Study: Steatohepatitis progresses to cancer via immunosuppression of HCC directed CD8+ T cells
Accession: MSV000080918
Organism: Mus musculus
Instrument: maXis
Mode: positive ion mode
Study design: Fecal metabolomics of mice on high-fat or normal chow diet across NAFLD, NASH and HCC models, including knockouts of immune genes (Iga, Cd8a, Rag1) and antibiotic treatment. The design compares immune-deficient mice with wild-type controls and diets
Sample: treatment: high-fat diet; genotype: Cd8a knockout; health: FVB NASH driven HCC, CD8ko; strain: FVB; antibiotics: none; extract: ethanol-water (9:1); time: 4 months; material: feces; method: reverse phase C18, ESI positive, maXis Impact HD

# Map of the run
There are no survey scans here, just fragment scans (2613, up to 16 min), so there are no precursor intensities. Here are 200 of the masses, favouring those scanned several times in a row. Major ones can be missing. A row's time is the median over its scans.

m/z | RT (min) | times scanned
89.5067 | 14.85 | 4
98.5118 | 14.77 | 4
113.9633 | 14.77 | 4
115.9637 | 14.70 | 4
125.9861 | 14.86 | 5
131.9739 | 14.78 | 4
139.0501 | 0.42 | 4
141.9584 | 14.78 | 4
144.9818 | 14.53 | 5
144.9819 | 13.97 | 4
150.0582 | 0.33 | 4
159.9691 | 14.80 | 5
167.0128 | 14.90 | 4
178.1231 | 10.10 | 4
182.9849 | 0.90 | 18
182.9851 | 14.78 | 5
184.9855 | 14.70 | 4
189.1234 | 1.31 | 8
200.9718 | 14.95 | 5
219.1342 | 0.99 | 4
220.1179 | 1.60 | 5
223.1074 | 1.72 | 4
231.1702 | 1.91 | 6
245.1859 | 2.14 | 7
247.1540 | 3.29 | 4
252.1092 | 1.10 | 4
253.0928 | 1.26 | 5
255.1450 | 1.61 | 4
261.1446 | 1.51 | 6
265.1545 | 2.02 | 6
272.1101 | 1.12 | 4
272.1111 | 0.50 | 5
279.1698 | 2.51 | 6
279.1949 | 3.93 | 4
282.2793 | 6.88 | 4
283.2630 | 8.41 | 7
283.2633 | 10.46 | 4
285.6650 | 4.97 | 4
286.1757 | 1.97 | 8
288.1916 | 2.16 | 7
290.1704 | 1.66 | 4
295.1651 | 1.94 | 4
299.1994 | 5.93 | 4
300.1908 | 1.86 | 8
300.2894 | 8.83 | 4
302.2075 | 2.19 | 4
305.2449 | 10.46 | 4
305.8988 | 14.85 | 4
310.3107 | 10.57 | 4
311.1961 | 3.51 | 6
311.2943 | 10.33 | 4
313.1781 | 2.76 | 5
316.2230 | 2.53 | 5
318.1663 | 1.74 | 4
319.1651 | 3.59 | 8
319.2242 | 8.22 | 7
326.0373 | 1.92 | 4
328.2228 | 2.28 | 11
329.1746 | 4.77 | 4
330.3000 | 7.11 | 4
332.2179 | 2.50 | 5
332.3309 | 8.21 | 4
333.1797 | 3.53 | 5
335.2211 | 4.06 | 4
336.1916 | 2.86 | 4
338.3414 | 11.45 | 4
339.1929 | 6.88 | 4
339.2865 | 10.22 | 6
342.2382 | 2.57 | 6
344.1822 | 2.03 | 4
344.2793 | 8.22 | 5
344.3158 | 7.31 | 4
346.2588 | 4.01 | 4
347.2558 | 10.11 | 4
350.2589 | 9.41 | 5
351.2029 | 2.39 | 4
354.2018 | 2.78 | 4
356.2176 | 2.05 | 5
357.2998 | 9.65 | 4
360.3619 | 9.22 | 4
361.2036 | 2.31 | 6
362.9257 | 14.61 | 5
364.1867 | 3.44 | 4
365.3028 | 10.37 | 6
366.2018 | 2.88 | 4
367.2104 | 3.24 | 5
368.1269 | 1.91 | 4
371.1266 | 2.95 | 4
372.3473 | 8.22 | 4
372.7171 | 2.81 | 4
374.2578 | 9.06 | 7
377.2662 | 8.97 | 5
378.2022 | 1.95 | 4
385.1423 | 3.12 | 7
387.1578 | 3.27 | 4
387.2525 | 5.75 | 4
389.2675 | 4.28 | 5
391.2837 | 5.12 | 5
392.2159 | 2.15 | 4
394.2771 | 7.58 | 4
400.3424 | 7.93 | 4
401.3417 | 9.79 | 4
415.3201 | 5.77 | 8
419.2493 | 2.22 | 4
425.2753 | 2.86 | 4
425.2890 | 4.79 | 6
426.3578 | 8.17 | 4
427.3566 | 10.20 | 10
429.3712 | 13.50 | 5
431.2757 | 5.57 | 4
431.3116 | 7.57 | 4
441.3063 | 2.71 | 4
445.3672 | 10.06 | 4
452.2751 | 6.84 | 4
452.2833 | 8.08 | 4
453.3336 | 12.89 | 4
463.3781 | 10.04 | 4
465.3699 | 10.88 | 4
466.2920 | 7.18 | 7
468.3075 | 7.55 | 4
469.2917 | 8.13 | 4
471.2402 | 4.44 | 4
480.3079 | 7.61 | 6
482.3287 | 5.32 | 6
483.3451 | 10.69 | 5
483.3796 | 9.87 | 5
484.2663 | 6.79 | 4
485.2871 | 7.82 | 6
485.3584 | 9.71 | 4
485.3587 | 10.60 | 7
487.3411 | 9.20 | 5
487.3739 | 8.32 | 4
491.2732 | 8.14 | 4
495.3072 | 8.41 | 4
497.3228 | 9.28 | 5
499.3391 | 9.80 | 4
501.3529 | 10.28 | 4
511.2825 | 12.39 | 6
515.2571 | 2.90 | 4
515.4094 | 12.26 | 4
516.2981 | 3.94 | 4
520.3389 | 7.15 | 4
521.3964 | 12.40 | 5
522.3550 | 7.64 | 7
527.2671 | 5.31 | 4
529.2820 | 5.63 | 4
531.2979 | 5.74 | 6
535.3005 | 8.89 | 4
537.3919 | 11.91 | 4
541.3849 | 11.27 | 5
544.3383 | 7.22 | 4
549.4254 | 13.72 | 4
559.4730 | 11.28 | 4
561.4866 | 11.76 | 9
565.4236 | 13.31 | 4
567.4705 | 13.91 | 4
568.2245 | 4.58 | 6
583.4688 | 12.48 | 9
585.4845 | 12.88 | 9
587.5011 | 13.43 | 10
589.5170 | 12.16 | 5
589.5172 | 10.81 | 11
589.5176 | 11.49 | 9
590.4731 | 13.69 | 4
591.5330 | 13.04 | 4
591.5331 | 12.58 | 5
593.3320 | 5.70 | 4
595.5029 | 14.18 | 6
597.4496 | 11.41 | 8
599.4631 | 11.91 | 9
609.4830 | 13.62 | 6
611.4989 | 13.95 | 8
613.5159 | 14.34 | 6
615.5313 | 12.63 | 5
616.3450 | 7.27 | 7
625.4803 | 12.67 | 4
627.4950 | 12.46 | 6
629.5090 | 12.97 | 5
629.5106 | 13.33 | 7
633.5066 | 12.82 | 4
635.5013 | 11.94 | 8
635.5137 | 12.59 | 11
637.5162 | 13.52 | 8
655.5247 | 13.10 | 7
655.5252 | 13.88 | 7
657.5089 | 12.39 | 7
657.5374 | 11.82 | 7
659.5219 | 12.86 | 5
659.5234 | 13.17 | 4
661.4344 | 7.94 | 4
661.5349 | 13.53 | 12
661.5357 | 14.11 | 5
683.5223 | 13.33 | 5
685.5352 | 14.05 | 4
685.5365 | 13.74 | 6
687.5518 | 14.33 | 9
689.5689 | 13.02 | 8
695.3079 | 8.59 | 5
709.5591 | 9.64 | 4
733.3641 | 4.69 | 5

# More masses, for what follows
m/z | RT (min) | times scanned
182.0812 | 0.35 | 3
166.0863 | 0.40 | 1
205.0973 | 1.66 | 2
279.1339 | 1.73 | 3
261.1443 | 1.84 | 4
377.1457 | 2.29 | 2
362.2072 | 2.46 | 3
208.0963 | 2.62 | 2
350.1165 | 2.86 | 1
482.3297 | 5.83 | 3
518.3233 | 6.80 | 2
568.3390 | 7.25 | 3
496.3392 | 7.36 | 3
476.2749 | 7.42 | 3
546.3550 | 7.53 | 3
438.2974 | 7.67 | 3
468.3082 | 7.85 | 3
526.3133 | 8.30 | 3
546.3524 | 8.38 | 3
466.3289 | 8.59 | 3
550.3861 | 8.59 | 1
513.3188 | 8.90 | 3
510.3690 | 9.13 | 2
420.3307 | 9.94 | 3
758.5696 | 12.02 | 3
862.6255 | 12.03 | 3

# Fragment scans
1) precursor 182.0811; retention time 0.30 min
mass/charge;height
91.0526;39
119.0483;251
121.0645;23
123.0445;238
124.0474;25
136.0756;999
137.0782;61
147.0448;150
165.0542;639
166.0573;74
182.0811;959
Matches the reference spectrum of Tyrosine. Formula C9H11NO3, ion [M+H]+, structure NC(Cc1ccc(O)cc1)C(=O)O.
Peaks: 182.0811 C9H12NO3+ (precursor); 165.0542 C9H9O3+ loss of NH3; 147.0448 C9H7O2+ loss of H2O + NH3; 136.0756 C8H10NO+ loss of CH2O2; 123.0445 C7H7O2+ loss of C2H5NO; 121.0645 C8H9O+ loss of CH3NO2; 119.0483 C8H7O+ loss of CH5NO2

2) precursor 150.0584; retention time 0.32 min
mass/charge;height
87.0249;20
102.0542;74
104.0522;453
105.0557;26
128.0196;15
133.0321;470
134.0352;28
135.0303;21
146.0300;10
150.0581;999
Best structure, with high confidence: Methionine, CSCCC(N)C(=O)O (C5H11NO2S, [M+H]+).
Peaks: 150.0581 C5H12NO2S+ (precursor); 133.0321 C5H9O2S+ loss of NH3; 104.0522 C4H10NS+ loss of CH2O2; 102.0542 C4H8NO2+ loss of CH4S
Ranked candidates for C5H11NO2S [M+H]+: 0.91 Methionine, CSCCC(N)C(=O)O; 0.09 none of these

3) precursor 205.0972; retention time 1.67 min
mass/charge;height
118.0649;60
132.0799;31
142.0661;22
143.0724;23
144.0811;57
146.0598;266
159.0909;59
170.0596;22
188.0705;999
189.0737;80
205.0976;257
Tryptophan, C11H12N2O2, [M+H]+, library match (level 2). SMILES NC(Cc1c[nH]c2ccccc12)C(=O)O Ambiguous: O=C(O)CNCc1c[nH]c2ccccc12 fits too.
Peaks: 205.0976 C11H13N2O2+ (precursor); 188.0705 C11H10NO2+ loss of NH3; 170.0596 C11H8NO+ loss of H2O + NH3; 159.0909 C10H11N2+ loss of CH2O2; 146.0598 C9H8NO+ loss of C2H5NO; 144.0811 C10H10N+ loss of CH3NO2; 132.0799 C9H10N+ loss of C2H3NO2; 118.0649 C8H8N+ loss of C3H5NO2

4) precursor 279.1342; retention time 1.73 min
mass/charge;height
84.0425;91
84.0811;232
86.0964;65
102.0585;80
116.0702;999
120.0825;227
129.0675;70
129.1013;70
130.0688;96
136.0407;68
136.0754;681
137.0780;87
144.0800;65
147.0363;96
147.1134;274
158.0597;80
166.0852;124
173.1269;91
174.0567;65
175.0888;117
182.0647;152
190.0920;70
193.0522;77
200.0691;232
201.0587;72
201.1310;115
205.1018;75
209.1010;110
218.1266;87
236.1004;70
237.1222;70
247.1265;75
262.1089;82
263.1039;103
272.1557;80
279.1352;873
[M+H]+ of C14H18N2O4; probably tyrosyl-proline, NC(Cc1ccc(O)cc1)C(=O)N1CCCC1C(=O)O or a near isomer. Likely class: Carboxylic acids and derivatives.
Peaks: 279.1352 C14H19N2O4+ (precursor); 166.0852 C9H12NO2+; 158.0597 C10H8NO+; 147.1134 C6H15N2O2+; 144.0800 C10H10N+; 136.0754 C8H10NO+; 129.1013 C6H13N2O+; 116.0702 C5H10NO2+; 86.0964 C5H12N+; 84.0811 C5H10N+
Ranked candidates for C14H18N2O4 [M+H]+: 0.43 tyrosyl-proline, NC(Cc1ccc(O)cc1)C(=O)N1CCCC1C(=O)O; 0.57 none of these

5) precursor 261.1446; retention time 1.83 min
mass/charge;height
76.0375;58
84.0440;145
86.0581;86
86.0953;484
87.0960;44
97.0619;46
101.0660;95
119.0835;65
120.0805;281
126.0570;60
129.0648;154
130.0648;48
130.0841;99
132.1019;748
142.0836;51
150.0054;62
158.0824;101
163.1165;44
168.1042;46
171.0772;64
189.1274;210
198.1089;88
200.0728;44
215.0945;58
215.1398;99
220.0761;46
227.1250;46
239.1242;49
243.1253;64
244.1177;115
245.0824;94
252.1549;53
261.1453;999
[M+H]+ of C11H20N2O5; a weak lead is gamma-Glutamylleucine, CC(C)CC(NC(=O)CCC(N)C(=O)O)C(=O)O or something close to it.
Peaks: 261.1453 C11H21N2O5+ (precursor); 244.1177 C11H18NO5+ loss of NH3; 215.1398 C10H19N2O3+ loss of CH2O2; 171.0772 C7H11N2O3+ loss of C4H10O2; 132.1019 C6H14NO2+; 130.0648 C9H8N+; 129.0648 C5H9N2O2+; 120.0805 C8H10N+; 84.0440 C4H6NO+
Ranked candidates for C11H20N2O5 [M+H]+: 0.41 gamma-Glutamylleucine, CC(C)CC(NC(=O)CCC(N)C(=O)O)C(=O)O; 0.24 gamma-Glu-Ile, CCC(C)C(NC(=O)CCC(N)C(=O)O)C(=O)O; 0.03 Glu-Leu, CC(C)CC(NC(=O)C(N)CCC(=O)O)C(=O)O; 0.32 none of these

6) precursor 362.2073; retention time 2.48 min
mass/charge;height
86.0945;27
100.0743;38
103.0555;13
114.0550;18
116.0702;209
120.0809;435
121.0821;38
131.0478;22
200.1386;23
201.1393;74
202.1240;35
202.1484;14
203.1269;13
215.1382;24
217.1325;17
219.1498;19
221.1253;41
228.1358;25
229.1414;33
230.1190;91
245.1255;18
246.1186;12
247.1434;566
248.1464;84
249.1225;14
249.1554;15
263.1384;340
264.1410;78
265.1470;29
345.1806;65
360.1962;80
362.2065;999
[M+H]+ of C19H27N3O4; a weak lead is Val-Phe-Pro, CC(C)C(N)C(=O)NC(Cc1ccccc1)C(=O)N1CCCC1C(=O)O or something close to it.
Peaks: 362.2065 C19H28N3O4+ (precursor); 345.1806 C19H25N2O4+ loss of NH3; 263.1384 C14H19N2O3+ loss of C5H9NO; 247.1434 C14H19N2O2+; 215.1382 C10H19N2O3+; 201.1393 C13H17N2+; 200.1386 C9H18N3O2+; 120.0809 C8H10N+; 116.0702 C5H10NO2+

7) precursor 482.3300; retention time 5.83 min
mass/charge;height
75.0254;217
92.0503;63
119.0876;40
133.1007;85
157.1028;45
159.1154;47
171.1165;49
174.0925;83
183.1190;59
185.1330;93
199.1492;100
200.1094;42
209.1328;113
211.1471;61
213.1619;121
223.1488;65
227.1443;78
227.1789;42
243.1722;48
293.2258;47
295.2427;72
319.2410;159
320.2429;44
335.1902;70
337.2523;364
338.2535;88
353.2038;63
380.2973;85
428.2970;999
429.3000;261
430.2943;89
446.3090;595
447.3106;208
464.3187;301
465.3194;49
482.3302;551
[M+H]+ of C27H47NO4S; a weak lead is CSCCNC(=O)CCC(C)C1CCC2C3C(O)CC4CC(O)CCC4(C)C3CC(O)C12C or something close to it.
Peaks: 482.3302 C27H48NO4S+ (precursor); 464.3187 C27H46NO3S+ loss of H2O; 446.3090 C27H44NO2S+ loss of 2 H2O; 428.2970 C27H42NOS+ loss of 3 H2O; 380.2973 C23H42NOS+; 337.2523 C24H33O+; 319.2410 C24H31+; 227.1789 C17H23+; 223.1488 C17H19+; 211.1471 C16H19+; 209.1328 C16H17+; 200.1094 C10H18NOS+; 185.1330 C14H17+; 171.1165 C13H15+; 133.1007 C10H13+; 92.0503 C6H6N+; 75.0254 C3H7S+
Ranked candidates for C27H47NO4S [M+H]+: 0.41 CSCCNC(=O)CCC(C)C1CCC2C3C(O)CC4CC(O)CCC4(C)C3CC(O)C12C; 0.12 CSCCNC(=O)CCC(C)C1CCC2C3C(O)C(O)C4CC(O)CCC4(C)C3CCC12C; 0.47 none of these

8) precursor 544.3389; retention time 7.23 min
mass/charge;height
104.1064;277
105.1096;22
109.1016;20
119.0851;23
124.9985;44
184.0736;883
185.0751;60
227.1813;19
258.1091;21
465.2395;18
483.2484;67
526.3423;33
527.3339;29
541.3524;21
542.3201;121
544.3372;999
Level 3: LPC 20:4 | C28H50NO7P | [M+H]+. The chain is known only by its carbons and double bonds.
Peaks: 544.3372 C28H51NO7P+ (precursor); 184.0736 C5H15NO4P+; 104.1064 C5H14NO+

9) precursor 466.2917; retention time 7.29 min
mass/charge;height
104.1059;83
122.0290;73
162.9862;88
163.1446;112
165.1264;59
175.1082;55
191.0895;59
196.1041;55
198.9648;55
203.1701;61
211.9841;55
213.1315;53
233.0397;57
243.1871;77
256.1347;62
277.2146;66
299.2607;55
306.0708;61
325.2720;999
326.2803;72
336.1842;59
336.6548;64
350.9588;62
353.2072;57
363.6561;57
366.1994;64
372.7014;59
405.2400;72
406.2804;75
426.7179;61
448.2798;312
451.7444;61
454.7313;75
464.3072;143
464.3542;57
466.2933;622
lysophosphatidylethanolamine; LPE 17:1; C22H44NO7P; [M+H]+. The chain is known only by its carbons and double bonds.
Peaks: 466.2933 C22H45NO7P+ (precursor); 405.2400 C20H38O6P+ loss of C2H7NO; 353.2072 C16H34O6P+; 165.1264 C11H17O+

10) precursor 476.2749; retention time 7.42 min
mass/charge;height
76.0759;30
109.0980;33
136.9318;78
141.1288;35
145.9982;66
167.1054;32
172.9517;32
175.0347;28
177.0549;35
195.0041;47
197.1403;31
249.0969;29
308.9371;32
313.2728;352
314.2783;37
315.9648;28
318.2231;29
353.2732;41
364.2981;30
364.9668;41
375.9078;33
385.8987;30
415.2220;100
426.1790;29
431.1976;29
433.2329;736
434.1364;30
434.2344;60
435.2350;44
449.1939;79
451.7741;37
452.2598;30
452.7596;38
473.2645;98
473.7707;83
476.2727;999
Likely the lipid LPE 16:0 (C21H44NO7P, [M+Na]+).
Peaks: 476.2727 C21H44NNaO7P+ (precursor); 433.2329 C19H39NaO7P+ loss of C2H5N; 415.2220 C19H37NaO6P+ loss of C2H7NO; 364.2981 C19H43NO3P+; 313.2728 C19H37O3+; 177.0549 C10H9O3+; 145.9982 C2H6NNaO3P+; 76.0759 C3H10NO+

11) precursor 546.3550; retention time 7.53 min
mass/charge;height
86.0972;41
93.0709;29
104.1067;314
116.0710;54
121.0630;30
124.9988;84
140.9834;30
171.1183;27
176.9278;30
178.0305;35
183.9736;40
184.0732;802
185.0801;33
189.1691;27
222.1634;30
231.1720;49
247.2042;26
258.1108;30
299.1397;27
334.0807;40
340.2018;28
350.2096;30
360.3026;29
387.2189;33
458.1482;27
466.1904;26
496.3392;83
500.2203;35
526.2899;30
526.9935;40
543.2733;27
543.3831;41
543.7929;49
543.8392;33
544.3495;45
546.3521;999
lysophosphatidylcholine; LPC 20:3; C28H52NO7P; [M+H]+. The chain is known only by its carbons and double bonds.
Peaks: 496.3392 C24H51NO7P+ loss of C4H2; 185.0801 C9H13O4+; 184.0732 C5H15NO4P+; 124.9988 C2H6O4P+; 116.0710 C5H10NO2+; 104.1067 C5H14NO+; 86.0972 C5H12N+

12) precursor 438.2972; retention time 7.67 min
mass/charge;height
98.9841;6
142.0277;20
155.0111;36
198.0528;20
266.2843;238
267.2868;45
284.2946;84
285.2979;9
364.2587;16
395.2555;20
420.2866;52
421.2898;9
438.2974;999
Level 3: C21H44NO6P | [M+H]+ | LPE O-16:1 or isomer. The chain is known only by its carbons and double bonds.
Peaks: 438.2974 C21H45NO6P+ (precursor); 420.2866 C21H43NO5P+ loss of H2O; 284.2946 C18H38NO+; 266.2843 C18H36N+; 198.0528 C5H13NO5P+; 155.0111 C3H8O5P+; 98.9841 H4O4P+

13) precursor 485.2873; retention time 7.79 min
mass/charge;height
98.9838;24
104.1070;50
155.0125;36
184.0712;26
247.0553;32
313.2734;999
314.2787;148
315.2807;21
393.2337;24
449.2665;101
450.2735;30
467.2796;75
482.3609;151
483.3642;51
Lipid LPG 16:0 (C22H45O9P, [M+H]+); chains and positions are not fixed.
Peaks: 449.2665 C22H42O7P+ loss of 2 H2O; 313.2734 C19H37O3+

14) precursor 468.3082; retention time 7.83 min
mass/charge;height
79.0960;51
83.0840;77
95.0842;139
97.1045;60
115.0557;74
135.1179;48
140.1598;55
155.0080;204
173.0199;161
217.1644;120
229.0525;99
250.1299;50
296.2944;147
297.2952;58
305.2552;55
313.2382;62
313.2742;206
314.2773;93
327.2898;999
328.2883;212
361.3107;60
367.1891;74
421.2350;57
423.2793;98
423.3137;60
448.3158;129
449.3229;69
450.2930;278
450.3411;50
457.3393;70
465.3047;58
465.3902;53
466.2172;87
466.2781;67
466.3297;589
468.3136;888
Fragments are those of a lysophosphatidylethanolamine. Mass fits LPE 17:0, C22H46NO7P, as [M+H]+. The spectrum gives chain length, not branching or attachment site.
Peaks: 468.3136 C22H47NO7P+ (precursor); 367.1891 C16H32O7P+; 327.2898 C20H39O3+; 313.2742 C19H37O3+; 313.2382 C18H33O4+; 296.2944 C19H38NO+; 173.0199 C3H10O6P+

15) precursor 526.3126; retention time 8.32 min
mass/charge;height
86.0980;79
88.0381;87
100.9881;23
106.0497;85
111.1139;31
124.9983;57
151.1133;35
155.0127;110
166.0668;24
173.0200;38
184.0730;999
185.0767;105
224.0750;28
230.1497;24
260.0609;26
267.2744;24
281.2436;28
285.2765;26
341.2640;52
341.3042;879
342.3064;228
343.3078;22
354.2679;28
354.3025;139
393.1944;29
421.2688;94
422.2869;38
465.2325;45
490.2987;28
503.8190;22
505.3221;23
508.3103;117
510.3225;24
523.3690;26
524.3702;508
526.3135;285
Likely the lipid LPS 18:0 (C24H48NO9P, [M+H]+). This scan alone may not settle the call.
Peaks: 526.3135 C24H49NO9P+ (precursor); 341.3042 C21H41O3+; 184.0730 C5H15NO4P+; 106.0497 C3H8NO3+

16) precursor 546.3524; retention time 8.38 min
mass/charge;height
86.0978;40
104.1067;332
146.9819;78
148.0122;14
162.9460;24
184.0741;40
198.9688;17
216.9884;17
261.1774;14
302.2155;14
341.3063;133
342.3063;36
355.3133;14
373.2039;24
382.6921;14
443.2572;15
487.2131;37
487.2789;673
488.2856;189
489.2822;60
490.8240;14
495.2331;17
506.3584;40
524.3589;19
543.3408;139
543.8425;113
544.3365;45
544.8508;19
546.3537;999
C26H54NO7P, [M+Na]+: LPC 18:0 or an isomer (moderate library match).
Peaks: 546.3537 C26H54NNaO7P+ (precursor); 487.2789 C23H45NaO7P+ loss of C3H9N; 146.9819 C2H5NaO4P+; 104.1067 C5H14NO+

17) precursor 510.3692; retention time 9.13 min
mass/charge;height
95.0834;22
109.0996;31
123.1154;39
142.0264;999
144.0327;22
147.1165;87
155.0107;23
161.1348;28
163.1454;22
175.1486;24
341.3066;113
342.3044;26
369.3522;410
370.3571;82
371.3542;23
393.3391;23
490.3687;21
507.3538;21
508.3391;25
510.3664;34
[M+H]+ of C29H52NO4P; probably CC(C)CCCC(C)C1CCC2C3CC=C4CC(OP(=O)(O)OCCN)CCC4(C)C3CCC12C or a near isomer.
Peaks: 510.3664 C29H53NO4P+ (precursor); 369.3522 C27H45+; 341.3066 C24H39N+•; 147.1165 C11H15+; 142.0264 C2H9NO4P+
Ranked candidates for C29H52NO4P [M+H]+: 0.34 CC(C)CCCC(C)C1CCC2C3CC=C4CC(OP(=O)(O)OCCN)CCC4(C)C3CCC12C; 0.66 none of these

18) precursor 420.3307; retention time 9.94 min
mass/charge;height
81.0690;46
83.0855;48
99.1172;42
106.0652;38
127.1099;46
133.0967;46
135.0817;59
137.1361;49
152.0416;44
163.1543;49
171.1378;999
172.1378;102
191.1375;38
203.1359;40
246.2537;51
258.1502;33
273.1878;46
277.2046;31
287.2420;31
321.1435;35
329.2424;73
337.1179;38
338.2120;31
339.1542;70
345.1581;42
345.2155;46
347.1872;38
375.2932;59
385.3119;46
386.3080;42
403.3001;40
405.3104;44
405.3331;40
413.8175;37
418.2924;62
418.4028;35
[M+NH4]+ of C22H42O6; probably Triethylene glycol bis(2-ethylhexanoate), CCCCC(CC)C(=O)OCCOCCOCCOC(=O)C(CC)CCCC or a near isomer. This scan alone may not settle the call.
Peaks: 171.1378 C10H19O2+; 99.1172 C7H15+; 83.0855 C6H11+; 81.0690 C6H9+
Ranked candidates for C22H42O6 [M+NH4]+: 0.33 Triethylene glycol bis(2-ethylhexanoate), CCCCC(CC)C(=O)OCCOCCOCCOC(=O)C(CC)CCCC; 0.67 none of these

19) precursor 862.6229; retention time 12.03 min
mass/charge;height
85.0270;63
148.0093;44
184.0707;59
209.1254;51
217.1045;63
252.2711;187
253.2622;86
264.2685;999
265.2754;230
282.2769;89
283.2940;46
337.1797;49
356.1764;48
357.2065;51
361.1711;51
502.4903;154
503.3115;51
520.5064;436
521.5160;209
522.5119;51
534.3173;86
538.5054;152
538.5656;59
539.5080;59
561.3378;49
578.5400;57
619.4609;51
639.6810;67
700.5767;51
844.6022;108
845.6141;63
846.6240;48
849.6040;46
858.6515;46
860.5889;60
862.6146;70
Lipid Hex2Cer 34:1;O2 (C46H87NO13, [M+H]+); chains and positions are not fixed.
Peaks: 862.6146 C46H88NO13+ (precursor); 361.1711 C13H29O11+; 357.2065 C22H29O4+; 337.1797 C22H25O3+; 264.2685 C18H34N+

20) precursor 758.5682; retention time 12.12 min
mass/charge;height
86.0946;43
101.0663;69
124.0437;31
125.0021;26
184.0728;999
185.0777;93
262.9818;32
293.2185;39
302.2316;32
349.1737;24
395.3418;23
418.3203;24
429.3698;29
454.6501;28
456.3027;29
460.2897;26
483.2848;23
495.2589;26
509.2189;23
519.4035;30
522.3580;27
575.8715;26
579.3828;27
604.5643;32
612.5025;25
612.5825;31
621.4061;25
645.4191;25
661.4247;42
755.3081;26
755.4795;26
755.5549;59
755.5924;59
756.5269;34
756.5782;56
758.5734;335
[M+H]+ of PC 34:2, C42H80NO8P (rule-based lipid annotation). Only the total of carbons and double bonds is known.
Peaks: 758.5734 C42H81NO8P+ (precursor); 184.0728 C5H15NO4P+

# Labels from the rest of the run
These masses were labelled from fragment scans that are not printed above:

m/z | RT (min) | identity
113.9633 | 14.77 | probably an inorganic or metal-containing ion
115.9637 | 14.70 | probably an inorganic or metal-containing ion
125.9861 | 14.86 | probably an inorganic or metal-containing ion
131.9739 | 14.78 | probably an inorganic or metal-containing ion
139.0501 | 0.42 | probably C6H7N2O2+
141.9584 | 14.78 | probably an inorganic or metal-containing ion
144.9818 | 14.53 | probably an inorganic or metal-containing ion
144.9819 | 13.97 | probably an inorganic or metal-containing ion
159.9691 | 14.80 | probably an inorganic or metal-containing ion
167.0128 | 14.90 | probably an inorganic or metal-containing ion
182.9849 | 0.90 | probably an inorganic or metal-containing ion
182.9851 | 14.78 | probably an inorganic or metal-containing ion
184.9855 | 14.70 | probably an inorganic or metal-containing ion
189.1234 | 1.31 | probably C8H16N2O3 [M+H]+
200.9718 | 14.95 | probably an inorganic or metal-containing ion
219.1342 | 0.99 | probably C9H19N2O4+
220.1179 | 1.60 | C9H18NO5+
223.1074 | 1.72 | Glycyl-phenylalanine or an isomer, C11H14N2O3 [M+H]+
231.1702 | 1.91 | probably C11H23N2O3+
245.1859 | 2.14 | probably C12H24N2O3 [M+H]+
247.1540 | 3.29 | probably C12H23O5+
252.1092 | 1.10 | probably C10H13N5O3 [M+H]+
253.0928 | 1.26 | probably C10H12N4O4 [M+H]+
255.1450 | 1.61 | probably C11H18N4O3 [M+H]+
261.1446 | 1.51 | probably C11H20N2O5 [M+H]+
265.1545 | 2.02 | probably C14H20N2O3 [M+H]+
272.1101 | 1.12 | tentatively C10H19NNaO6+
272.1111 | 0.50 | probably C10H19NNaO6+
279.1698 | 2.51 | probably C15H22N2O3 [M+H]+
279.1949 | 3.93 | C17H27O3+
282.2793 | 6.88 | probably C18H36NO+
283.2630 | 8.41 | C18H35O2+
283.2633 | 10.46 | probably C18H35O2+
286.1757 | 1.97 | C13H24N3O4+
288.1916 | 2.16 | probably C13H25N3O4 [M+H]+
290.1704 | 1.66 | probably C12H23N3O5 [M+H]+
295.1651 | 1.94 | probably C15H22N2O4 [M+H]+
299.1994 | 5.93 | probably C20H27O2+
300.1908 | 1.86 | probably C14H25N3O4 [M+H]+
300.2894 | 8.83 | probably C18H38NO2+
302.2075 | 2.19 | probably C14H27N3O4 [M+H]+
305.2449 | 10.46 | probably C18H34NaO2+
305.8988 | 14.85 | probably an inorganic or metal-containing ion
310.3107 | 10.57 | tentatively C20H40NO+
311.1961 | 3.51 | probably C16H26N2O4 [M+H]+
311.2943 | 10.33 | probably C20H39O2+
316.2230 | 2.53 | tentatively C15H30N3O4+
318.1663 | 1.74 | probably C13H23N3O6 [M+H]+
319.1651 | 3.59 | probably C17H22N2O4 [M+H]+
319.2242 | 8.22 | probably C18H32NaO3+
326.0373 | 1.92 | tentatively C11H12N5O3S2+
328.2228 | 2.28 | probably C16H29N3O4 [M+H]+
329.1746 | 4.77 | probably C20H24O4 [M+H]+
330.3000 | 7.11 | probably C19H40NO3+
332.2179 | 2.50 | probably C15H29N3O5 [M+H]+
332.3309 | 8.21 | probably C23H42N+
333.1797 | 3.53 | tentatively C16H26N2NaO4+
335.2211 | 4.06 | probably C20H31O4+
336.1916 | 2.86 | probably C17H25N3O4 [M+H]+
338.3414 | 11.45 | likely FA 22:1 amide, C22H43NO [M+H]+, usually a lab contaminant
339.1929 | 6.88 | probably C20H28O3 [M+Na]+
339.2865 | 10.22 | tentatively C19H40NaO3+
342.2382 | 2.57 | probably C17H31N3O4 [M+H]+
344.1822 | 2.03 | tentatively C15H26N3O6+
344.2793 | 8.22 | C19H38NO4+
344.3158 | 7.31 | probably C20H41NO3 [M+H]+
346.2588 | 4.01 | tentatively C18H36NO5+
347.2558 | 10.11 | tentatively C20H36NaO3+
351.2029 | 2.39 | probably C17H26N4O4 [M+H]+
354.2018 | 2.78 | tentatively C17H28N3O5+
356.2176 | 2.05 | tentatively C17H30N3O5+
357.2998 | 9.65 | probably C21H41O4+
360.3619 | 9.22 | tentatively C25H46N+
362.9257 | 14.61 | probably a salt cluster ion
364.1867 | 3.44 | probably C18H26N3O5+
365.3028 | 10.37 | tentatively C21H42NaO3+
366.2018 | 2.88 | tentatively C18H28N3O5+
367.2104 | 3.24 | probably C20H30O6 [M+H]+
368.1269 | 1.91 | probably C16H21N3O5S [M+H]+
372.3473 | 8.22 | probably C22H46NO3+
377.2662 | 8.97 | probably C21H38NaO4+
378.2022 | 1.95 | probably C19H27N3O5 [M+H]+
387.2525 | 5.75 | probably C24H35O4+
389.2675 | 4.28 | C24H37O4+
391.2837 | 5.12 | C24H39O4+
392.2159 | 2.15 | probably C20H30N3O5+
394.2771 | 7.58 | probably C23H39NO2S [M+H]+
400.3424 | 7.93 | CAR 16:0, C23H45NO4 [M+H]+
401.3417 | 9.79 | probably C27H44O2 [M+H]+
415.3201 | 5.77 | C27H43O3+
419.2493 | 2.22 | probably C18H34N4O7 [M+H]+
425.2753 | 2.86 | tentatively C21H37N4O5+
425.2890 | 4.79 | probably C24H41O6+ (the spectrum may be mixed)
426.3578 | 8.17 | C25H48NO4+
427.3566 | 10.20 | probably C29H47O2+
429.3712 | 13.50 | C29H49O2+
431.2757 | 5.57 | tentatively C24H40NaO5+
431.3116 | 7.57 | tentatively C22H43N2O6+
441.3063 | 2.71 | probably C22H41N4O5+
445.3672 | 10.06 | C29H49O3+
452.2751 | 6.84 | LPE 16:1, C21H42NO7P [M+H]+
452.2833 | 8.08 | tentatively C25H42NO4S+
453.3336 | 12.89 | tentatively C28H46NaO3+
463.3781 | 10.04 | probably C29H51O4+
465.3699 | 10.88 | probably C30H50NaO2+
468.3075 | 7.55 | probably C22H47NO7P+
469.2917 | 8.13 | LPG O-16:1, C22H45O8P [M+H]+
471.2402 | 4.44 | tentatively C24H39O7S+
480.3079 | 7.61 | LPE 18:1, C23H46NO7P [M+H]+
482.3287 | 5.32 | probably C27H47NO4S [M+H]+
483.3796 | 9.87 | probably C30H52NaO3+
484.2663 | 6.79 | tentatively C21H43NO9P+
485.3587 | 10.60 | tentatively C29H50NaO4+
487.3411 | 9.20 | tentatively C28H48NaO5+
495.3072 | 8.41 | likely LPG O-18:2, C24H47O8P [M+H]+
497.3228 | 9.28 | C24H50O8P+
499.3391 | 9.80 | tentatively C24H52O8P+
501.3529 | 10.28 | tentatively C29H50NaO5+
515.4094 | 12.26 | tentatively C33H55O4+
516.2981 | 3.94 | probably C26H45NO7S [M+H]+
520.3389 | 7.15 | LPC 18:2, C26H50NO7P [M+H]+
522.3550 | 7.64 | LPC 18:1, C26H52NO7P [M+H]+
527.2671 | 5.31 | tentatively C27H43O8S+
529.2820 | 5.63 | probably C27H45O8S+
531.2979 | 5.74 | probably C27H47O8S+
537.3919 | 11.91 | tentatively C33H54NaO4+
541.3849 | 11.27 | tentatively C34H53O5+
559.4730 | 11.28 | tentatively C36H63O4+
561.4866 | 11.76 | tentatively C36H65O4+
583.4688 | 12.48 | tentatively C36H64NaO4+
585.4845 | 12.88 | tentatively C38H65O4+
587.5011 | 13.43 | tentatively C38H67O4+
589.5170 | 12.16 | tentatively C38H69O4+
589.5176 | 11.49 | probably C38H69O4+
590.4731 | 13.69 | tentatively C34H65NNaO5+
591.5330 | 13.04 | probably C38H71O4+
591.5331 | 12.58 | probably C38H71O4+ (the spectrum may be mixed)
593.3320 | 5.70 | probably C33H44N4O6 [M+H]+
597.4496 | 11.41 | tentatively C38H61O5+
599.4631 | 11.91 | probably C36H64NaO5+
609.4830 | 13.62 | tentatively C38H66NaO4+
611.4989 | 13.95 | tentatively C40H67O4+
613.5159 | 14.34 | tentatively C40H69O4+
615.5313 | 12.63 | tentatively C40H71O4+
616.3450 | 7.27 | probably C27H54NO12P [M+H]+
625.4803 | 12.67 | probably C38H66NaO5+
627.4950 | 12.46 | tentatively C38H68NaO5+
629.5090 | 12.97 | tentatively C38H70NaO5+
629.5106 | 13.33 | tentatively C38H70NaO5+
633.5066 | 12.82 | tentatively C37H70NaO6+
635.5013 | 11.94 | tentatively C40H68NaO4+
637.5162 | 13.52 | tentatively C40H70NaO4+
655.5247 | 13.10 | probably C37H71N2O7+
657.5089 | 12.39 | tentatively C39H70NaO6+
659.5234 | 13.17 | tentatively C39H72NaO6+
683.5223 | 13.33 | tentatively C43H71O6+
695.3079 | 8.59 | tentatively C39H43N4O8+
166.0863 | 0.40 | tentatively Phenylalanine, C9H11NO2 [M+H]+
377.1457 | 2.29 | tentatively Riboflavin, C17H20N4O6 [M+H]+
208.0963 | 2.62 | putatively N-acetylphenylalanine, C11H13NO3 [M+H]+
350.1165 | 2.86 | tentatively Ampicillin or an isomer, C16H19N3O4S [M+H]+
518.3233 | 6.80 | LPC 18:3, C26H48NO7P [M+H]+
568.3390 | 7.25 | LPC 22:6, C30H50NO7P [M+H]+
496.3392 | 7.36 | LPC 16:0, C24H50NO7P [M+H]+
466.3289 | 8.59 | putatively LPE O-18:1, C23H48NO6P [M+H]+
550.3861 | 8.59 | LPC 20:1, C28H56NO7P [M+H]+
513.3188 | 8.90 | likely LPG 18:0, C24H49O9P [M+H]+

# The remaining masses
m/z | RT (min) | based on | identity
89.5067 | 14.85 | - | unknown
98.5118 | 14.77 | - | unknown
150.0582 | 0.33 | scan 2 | Methionine, C5H11NO2S [M+H]+
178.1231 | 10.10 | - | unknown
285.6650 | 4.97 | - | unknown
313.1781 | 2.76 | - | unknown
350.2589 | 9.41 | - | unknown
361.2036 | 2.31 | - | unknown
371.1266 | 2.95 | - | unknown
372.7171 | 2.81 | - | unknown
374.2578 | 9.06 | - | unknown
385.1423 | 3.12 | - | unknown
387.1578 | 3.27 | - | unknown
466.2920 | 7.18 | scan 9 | LPE 17:1, C22H44NO7P [M+H]+
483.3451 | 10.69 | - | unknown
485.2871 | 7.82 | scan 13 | LPG 16:0, C22H45O9P [M+H]+
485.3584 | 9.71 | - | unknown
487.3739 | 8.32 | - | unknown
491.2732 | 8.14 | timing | probably [M+Na]+ of the molecule that gives 469.2917 (LPG O-16:1)
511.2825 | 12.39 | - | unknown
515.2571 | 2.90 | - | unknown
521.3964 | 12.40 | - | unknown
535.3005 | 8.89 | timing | probably [M+Na]+ of the molecule that gives 513.3188 (likely LPG 18:0)
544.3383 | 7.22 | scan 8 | LPC 20:4, C28H50NO7P [M+H]+
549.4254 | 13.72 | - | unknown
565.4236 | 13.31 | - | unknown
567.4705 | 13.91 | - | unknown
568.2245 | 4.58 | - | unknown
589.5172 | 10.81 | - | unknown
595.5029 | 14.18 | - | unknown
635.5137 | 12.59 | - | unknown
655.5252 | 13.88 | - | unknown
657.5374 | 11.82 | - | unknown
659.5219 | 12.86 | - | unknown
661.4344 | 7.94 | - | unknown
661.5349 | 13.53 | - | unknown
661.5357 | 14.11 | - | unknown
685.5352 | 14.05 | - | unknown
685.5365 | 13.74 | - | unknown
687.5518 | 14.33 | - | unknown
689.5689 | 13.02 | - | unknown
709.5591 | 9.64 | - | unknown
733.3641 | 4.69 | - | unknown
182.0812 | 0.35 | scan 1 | putatively Tyrosine, C9H11NO3 [M+H]+
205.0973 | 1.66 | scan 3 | putatively Tryptophan or an isomer, C11H12N2O2 [M+H]+
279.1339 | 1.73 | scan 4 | likely tyrosyl-proline or an isomer, C14H18N2O4 [M+H]+
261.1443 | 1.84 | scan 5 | tentatively gamma-Glutamylleucine or an isomer, C11H20N2O5 [M+H]+
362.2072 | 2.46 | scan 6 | tentatively Val-Phe-Pro or an isomer, C19H27N3O4 [M+H]+
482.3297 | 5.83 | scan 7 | tentatively CSCCNC(=O)CCC(C)C1CCC2C3C(O)CC4CC(O)CCC4(C)C3CC(O)C12C or an isomer, C27H47NO4S [M+H]+
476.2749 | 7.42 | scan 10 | likely LPE 16:0, C21H44NO7P [M+Na]+
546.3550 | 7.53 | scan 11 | LPC 20:3, C28H52NO7P [M+H]+
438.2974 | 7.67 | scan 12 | tentatively LPE O-16:1 or an isomer, C21H44NO6P [M+H]+
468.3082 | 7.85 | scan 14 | LPE 17:0, C22H46NO7P [M+H]+
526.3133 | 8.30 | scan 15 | likely LPS 18:0, C24H48NO9P [M+H]+
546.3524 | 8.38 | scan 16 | tentatively LPC 18:0 or an isomer, C26H54NO7P [M+Na]+
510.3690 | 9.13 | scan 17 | likely CC(C)CCCC(C)C1CCC2C3CC=C4CC(OP(=O)(O)OCCN)CCC4(C)C3CCC12C or an isomer, C29H52NO4P [M+H]+
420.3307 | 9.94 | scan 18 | likely Triethylene glycol bis(2-ethylhexanoate) or an isomer, C22H42O6 [M+NH4]+, usually a lab contaminant
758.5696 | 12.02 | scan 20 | PC 34:2, C42H80NO8P [M+H]+
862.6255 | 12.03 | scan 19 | Hex2Cer 34:1;O2, C46H87NO13 [M+H]+

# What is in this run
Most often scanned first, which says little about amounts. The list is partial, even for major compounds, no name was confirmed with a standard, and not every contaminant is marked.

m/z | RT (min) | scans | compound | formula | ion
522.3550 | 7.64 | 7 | LPC 18:1 | C26H52NO7P | [M+H]+
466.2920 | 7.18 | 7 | LPE 17:1 | C22H44NO7P | [M+H]+
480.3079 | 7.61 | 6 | LPE 18:1 | C23H46NO7P | [M+H]+
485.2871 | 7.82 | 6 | LPG 16:0 | C22H45O9P | [M+H]+
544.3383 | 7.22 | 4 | LPC 20:4 | C28H50NO7P | [M+H]+
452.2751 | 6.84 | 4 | LPE 16:1 | C21H42NO7P | [M+H]+
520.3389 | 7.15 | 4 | LPC 18:2 | C26H50NO7P | [M+H]+
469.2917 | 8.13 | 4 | LPG O-16:1 | C22H45O8P | [M+H]+
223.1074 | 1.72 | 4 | Glycyl-phenylalanine or an isomer | C11H14N2O3 | [M+H]+
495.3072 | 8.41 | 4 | likely LPG O-18:2 | C24H47O8P | [M+H]+
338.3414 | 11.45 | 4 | likely FA 22:1 amide, usually a lab contaminant | C22H43NO | [M+H]+
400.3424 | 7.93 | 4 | CAR 16:0 | C23H45NO4 | [M+H]+
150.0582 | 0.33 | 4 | Methionine | C5H11NO2S | [M+H]+
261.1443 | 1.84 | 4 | tentatively gamma-Glutamylleucine or an isomer | C11H20N2O5 | [M+H]+
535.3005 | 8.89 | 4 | likely LPG 18:0 | C24H49O9P | probably [M+Na]+
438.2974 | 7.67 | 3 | tentatively LPE O-16:1 or an isomer | C21H44NO6P | [M+H]+
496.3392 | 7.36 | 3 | LPC 16:0 | C24H50NO7P | [M+H]+
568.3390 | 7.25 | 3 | LPC 22:6 | C30H50NO7P | [M+H]+
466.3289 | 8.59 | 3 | putatively LPE O-18:1 | C23H48NO6P | [M+H]+
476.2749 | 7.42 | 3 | likely LPE 16:0 | C21H44NO7P | [M+Na]+
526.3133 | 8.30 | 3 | likely LPS 18:0 | C24H48NO9P | [M+H]+
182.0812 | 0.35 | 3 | putatively Tyrosine | C9H11NO3 | [M+H]+
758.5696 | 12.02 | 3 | PC 34:2 | C42H80NO8P | [M+H]+
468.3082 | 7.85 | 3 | LPE 17:0 | C22H46NO7P | [M+H]+
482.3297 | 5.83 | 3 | tentatively CSCCNC(=O)CCC(C)C1CCC2C3C(O)CC4CC(O)CCC4(C)C3CC(O)C12C or an isomer | C27H47NO4S | [M+H]+
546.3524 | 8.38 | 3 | tentatively LPC 18:0 or an isomer | C26H54NO7P | [M+Na]+
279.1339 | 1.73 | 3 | likely tyrosyl-proline or an isomer | C14H18N2O4 | [M+H]+
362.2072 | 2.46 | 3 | tentatively Val-Phe-Pro or an isomer | C19H27N3O4 | [M+H]+
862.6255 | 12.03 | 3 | Hex2Cer 34:1;O2 | C46H87NO13 | [M+H]+
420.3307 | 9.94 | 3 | likely Triethylene glycol bis(2-ethylhexanoate) or an isomer, usually a lab contaminant | C22H42O6 | [M+NH4]+
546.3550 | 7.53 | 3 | LPC 20:3 | C28H52NO7P | [M+H]+
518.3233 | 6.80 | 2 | LPC 18:3 | C26H48NO7P | [M+H]+
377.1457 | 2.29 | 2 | tentatively Riboflavin | C17H20N4O6 | [M+H]+
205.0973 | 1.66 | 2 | putatively Tryptophan or an isomer | C11H12N2O2 | [M+H]+
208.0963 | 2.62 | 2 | putatively N-acetylphenylalanine | C11H13NO3 | [M+H]+
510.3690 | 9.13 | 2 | likely CC(C)CCCC(C)C1CCC2C3CC=C4CC(OP(=O)(O)OCCN)CCC4(C)C3CCC12C or an isomer | C29H52NO4P | [M+H]+
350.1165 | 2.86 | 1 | tentatively Ampicillin or an isomer | C16H19N3O4S | [M+H]+
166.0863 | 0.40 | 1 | tentatively Phenylalanine | C9H11NO2 | [M+H]+
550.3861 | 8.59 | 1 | LPC 20:1 | C28H56NO7P | [M+H]+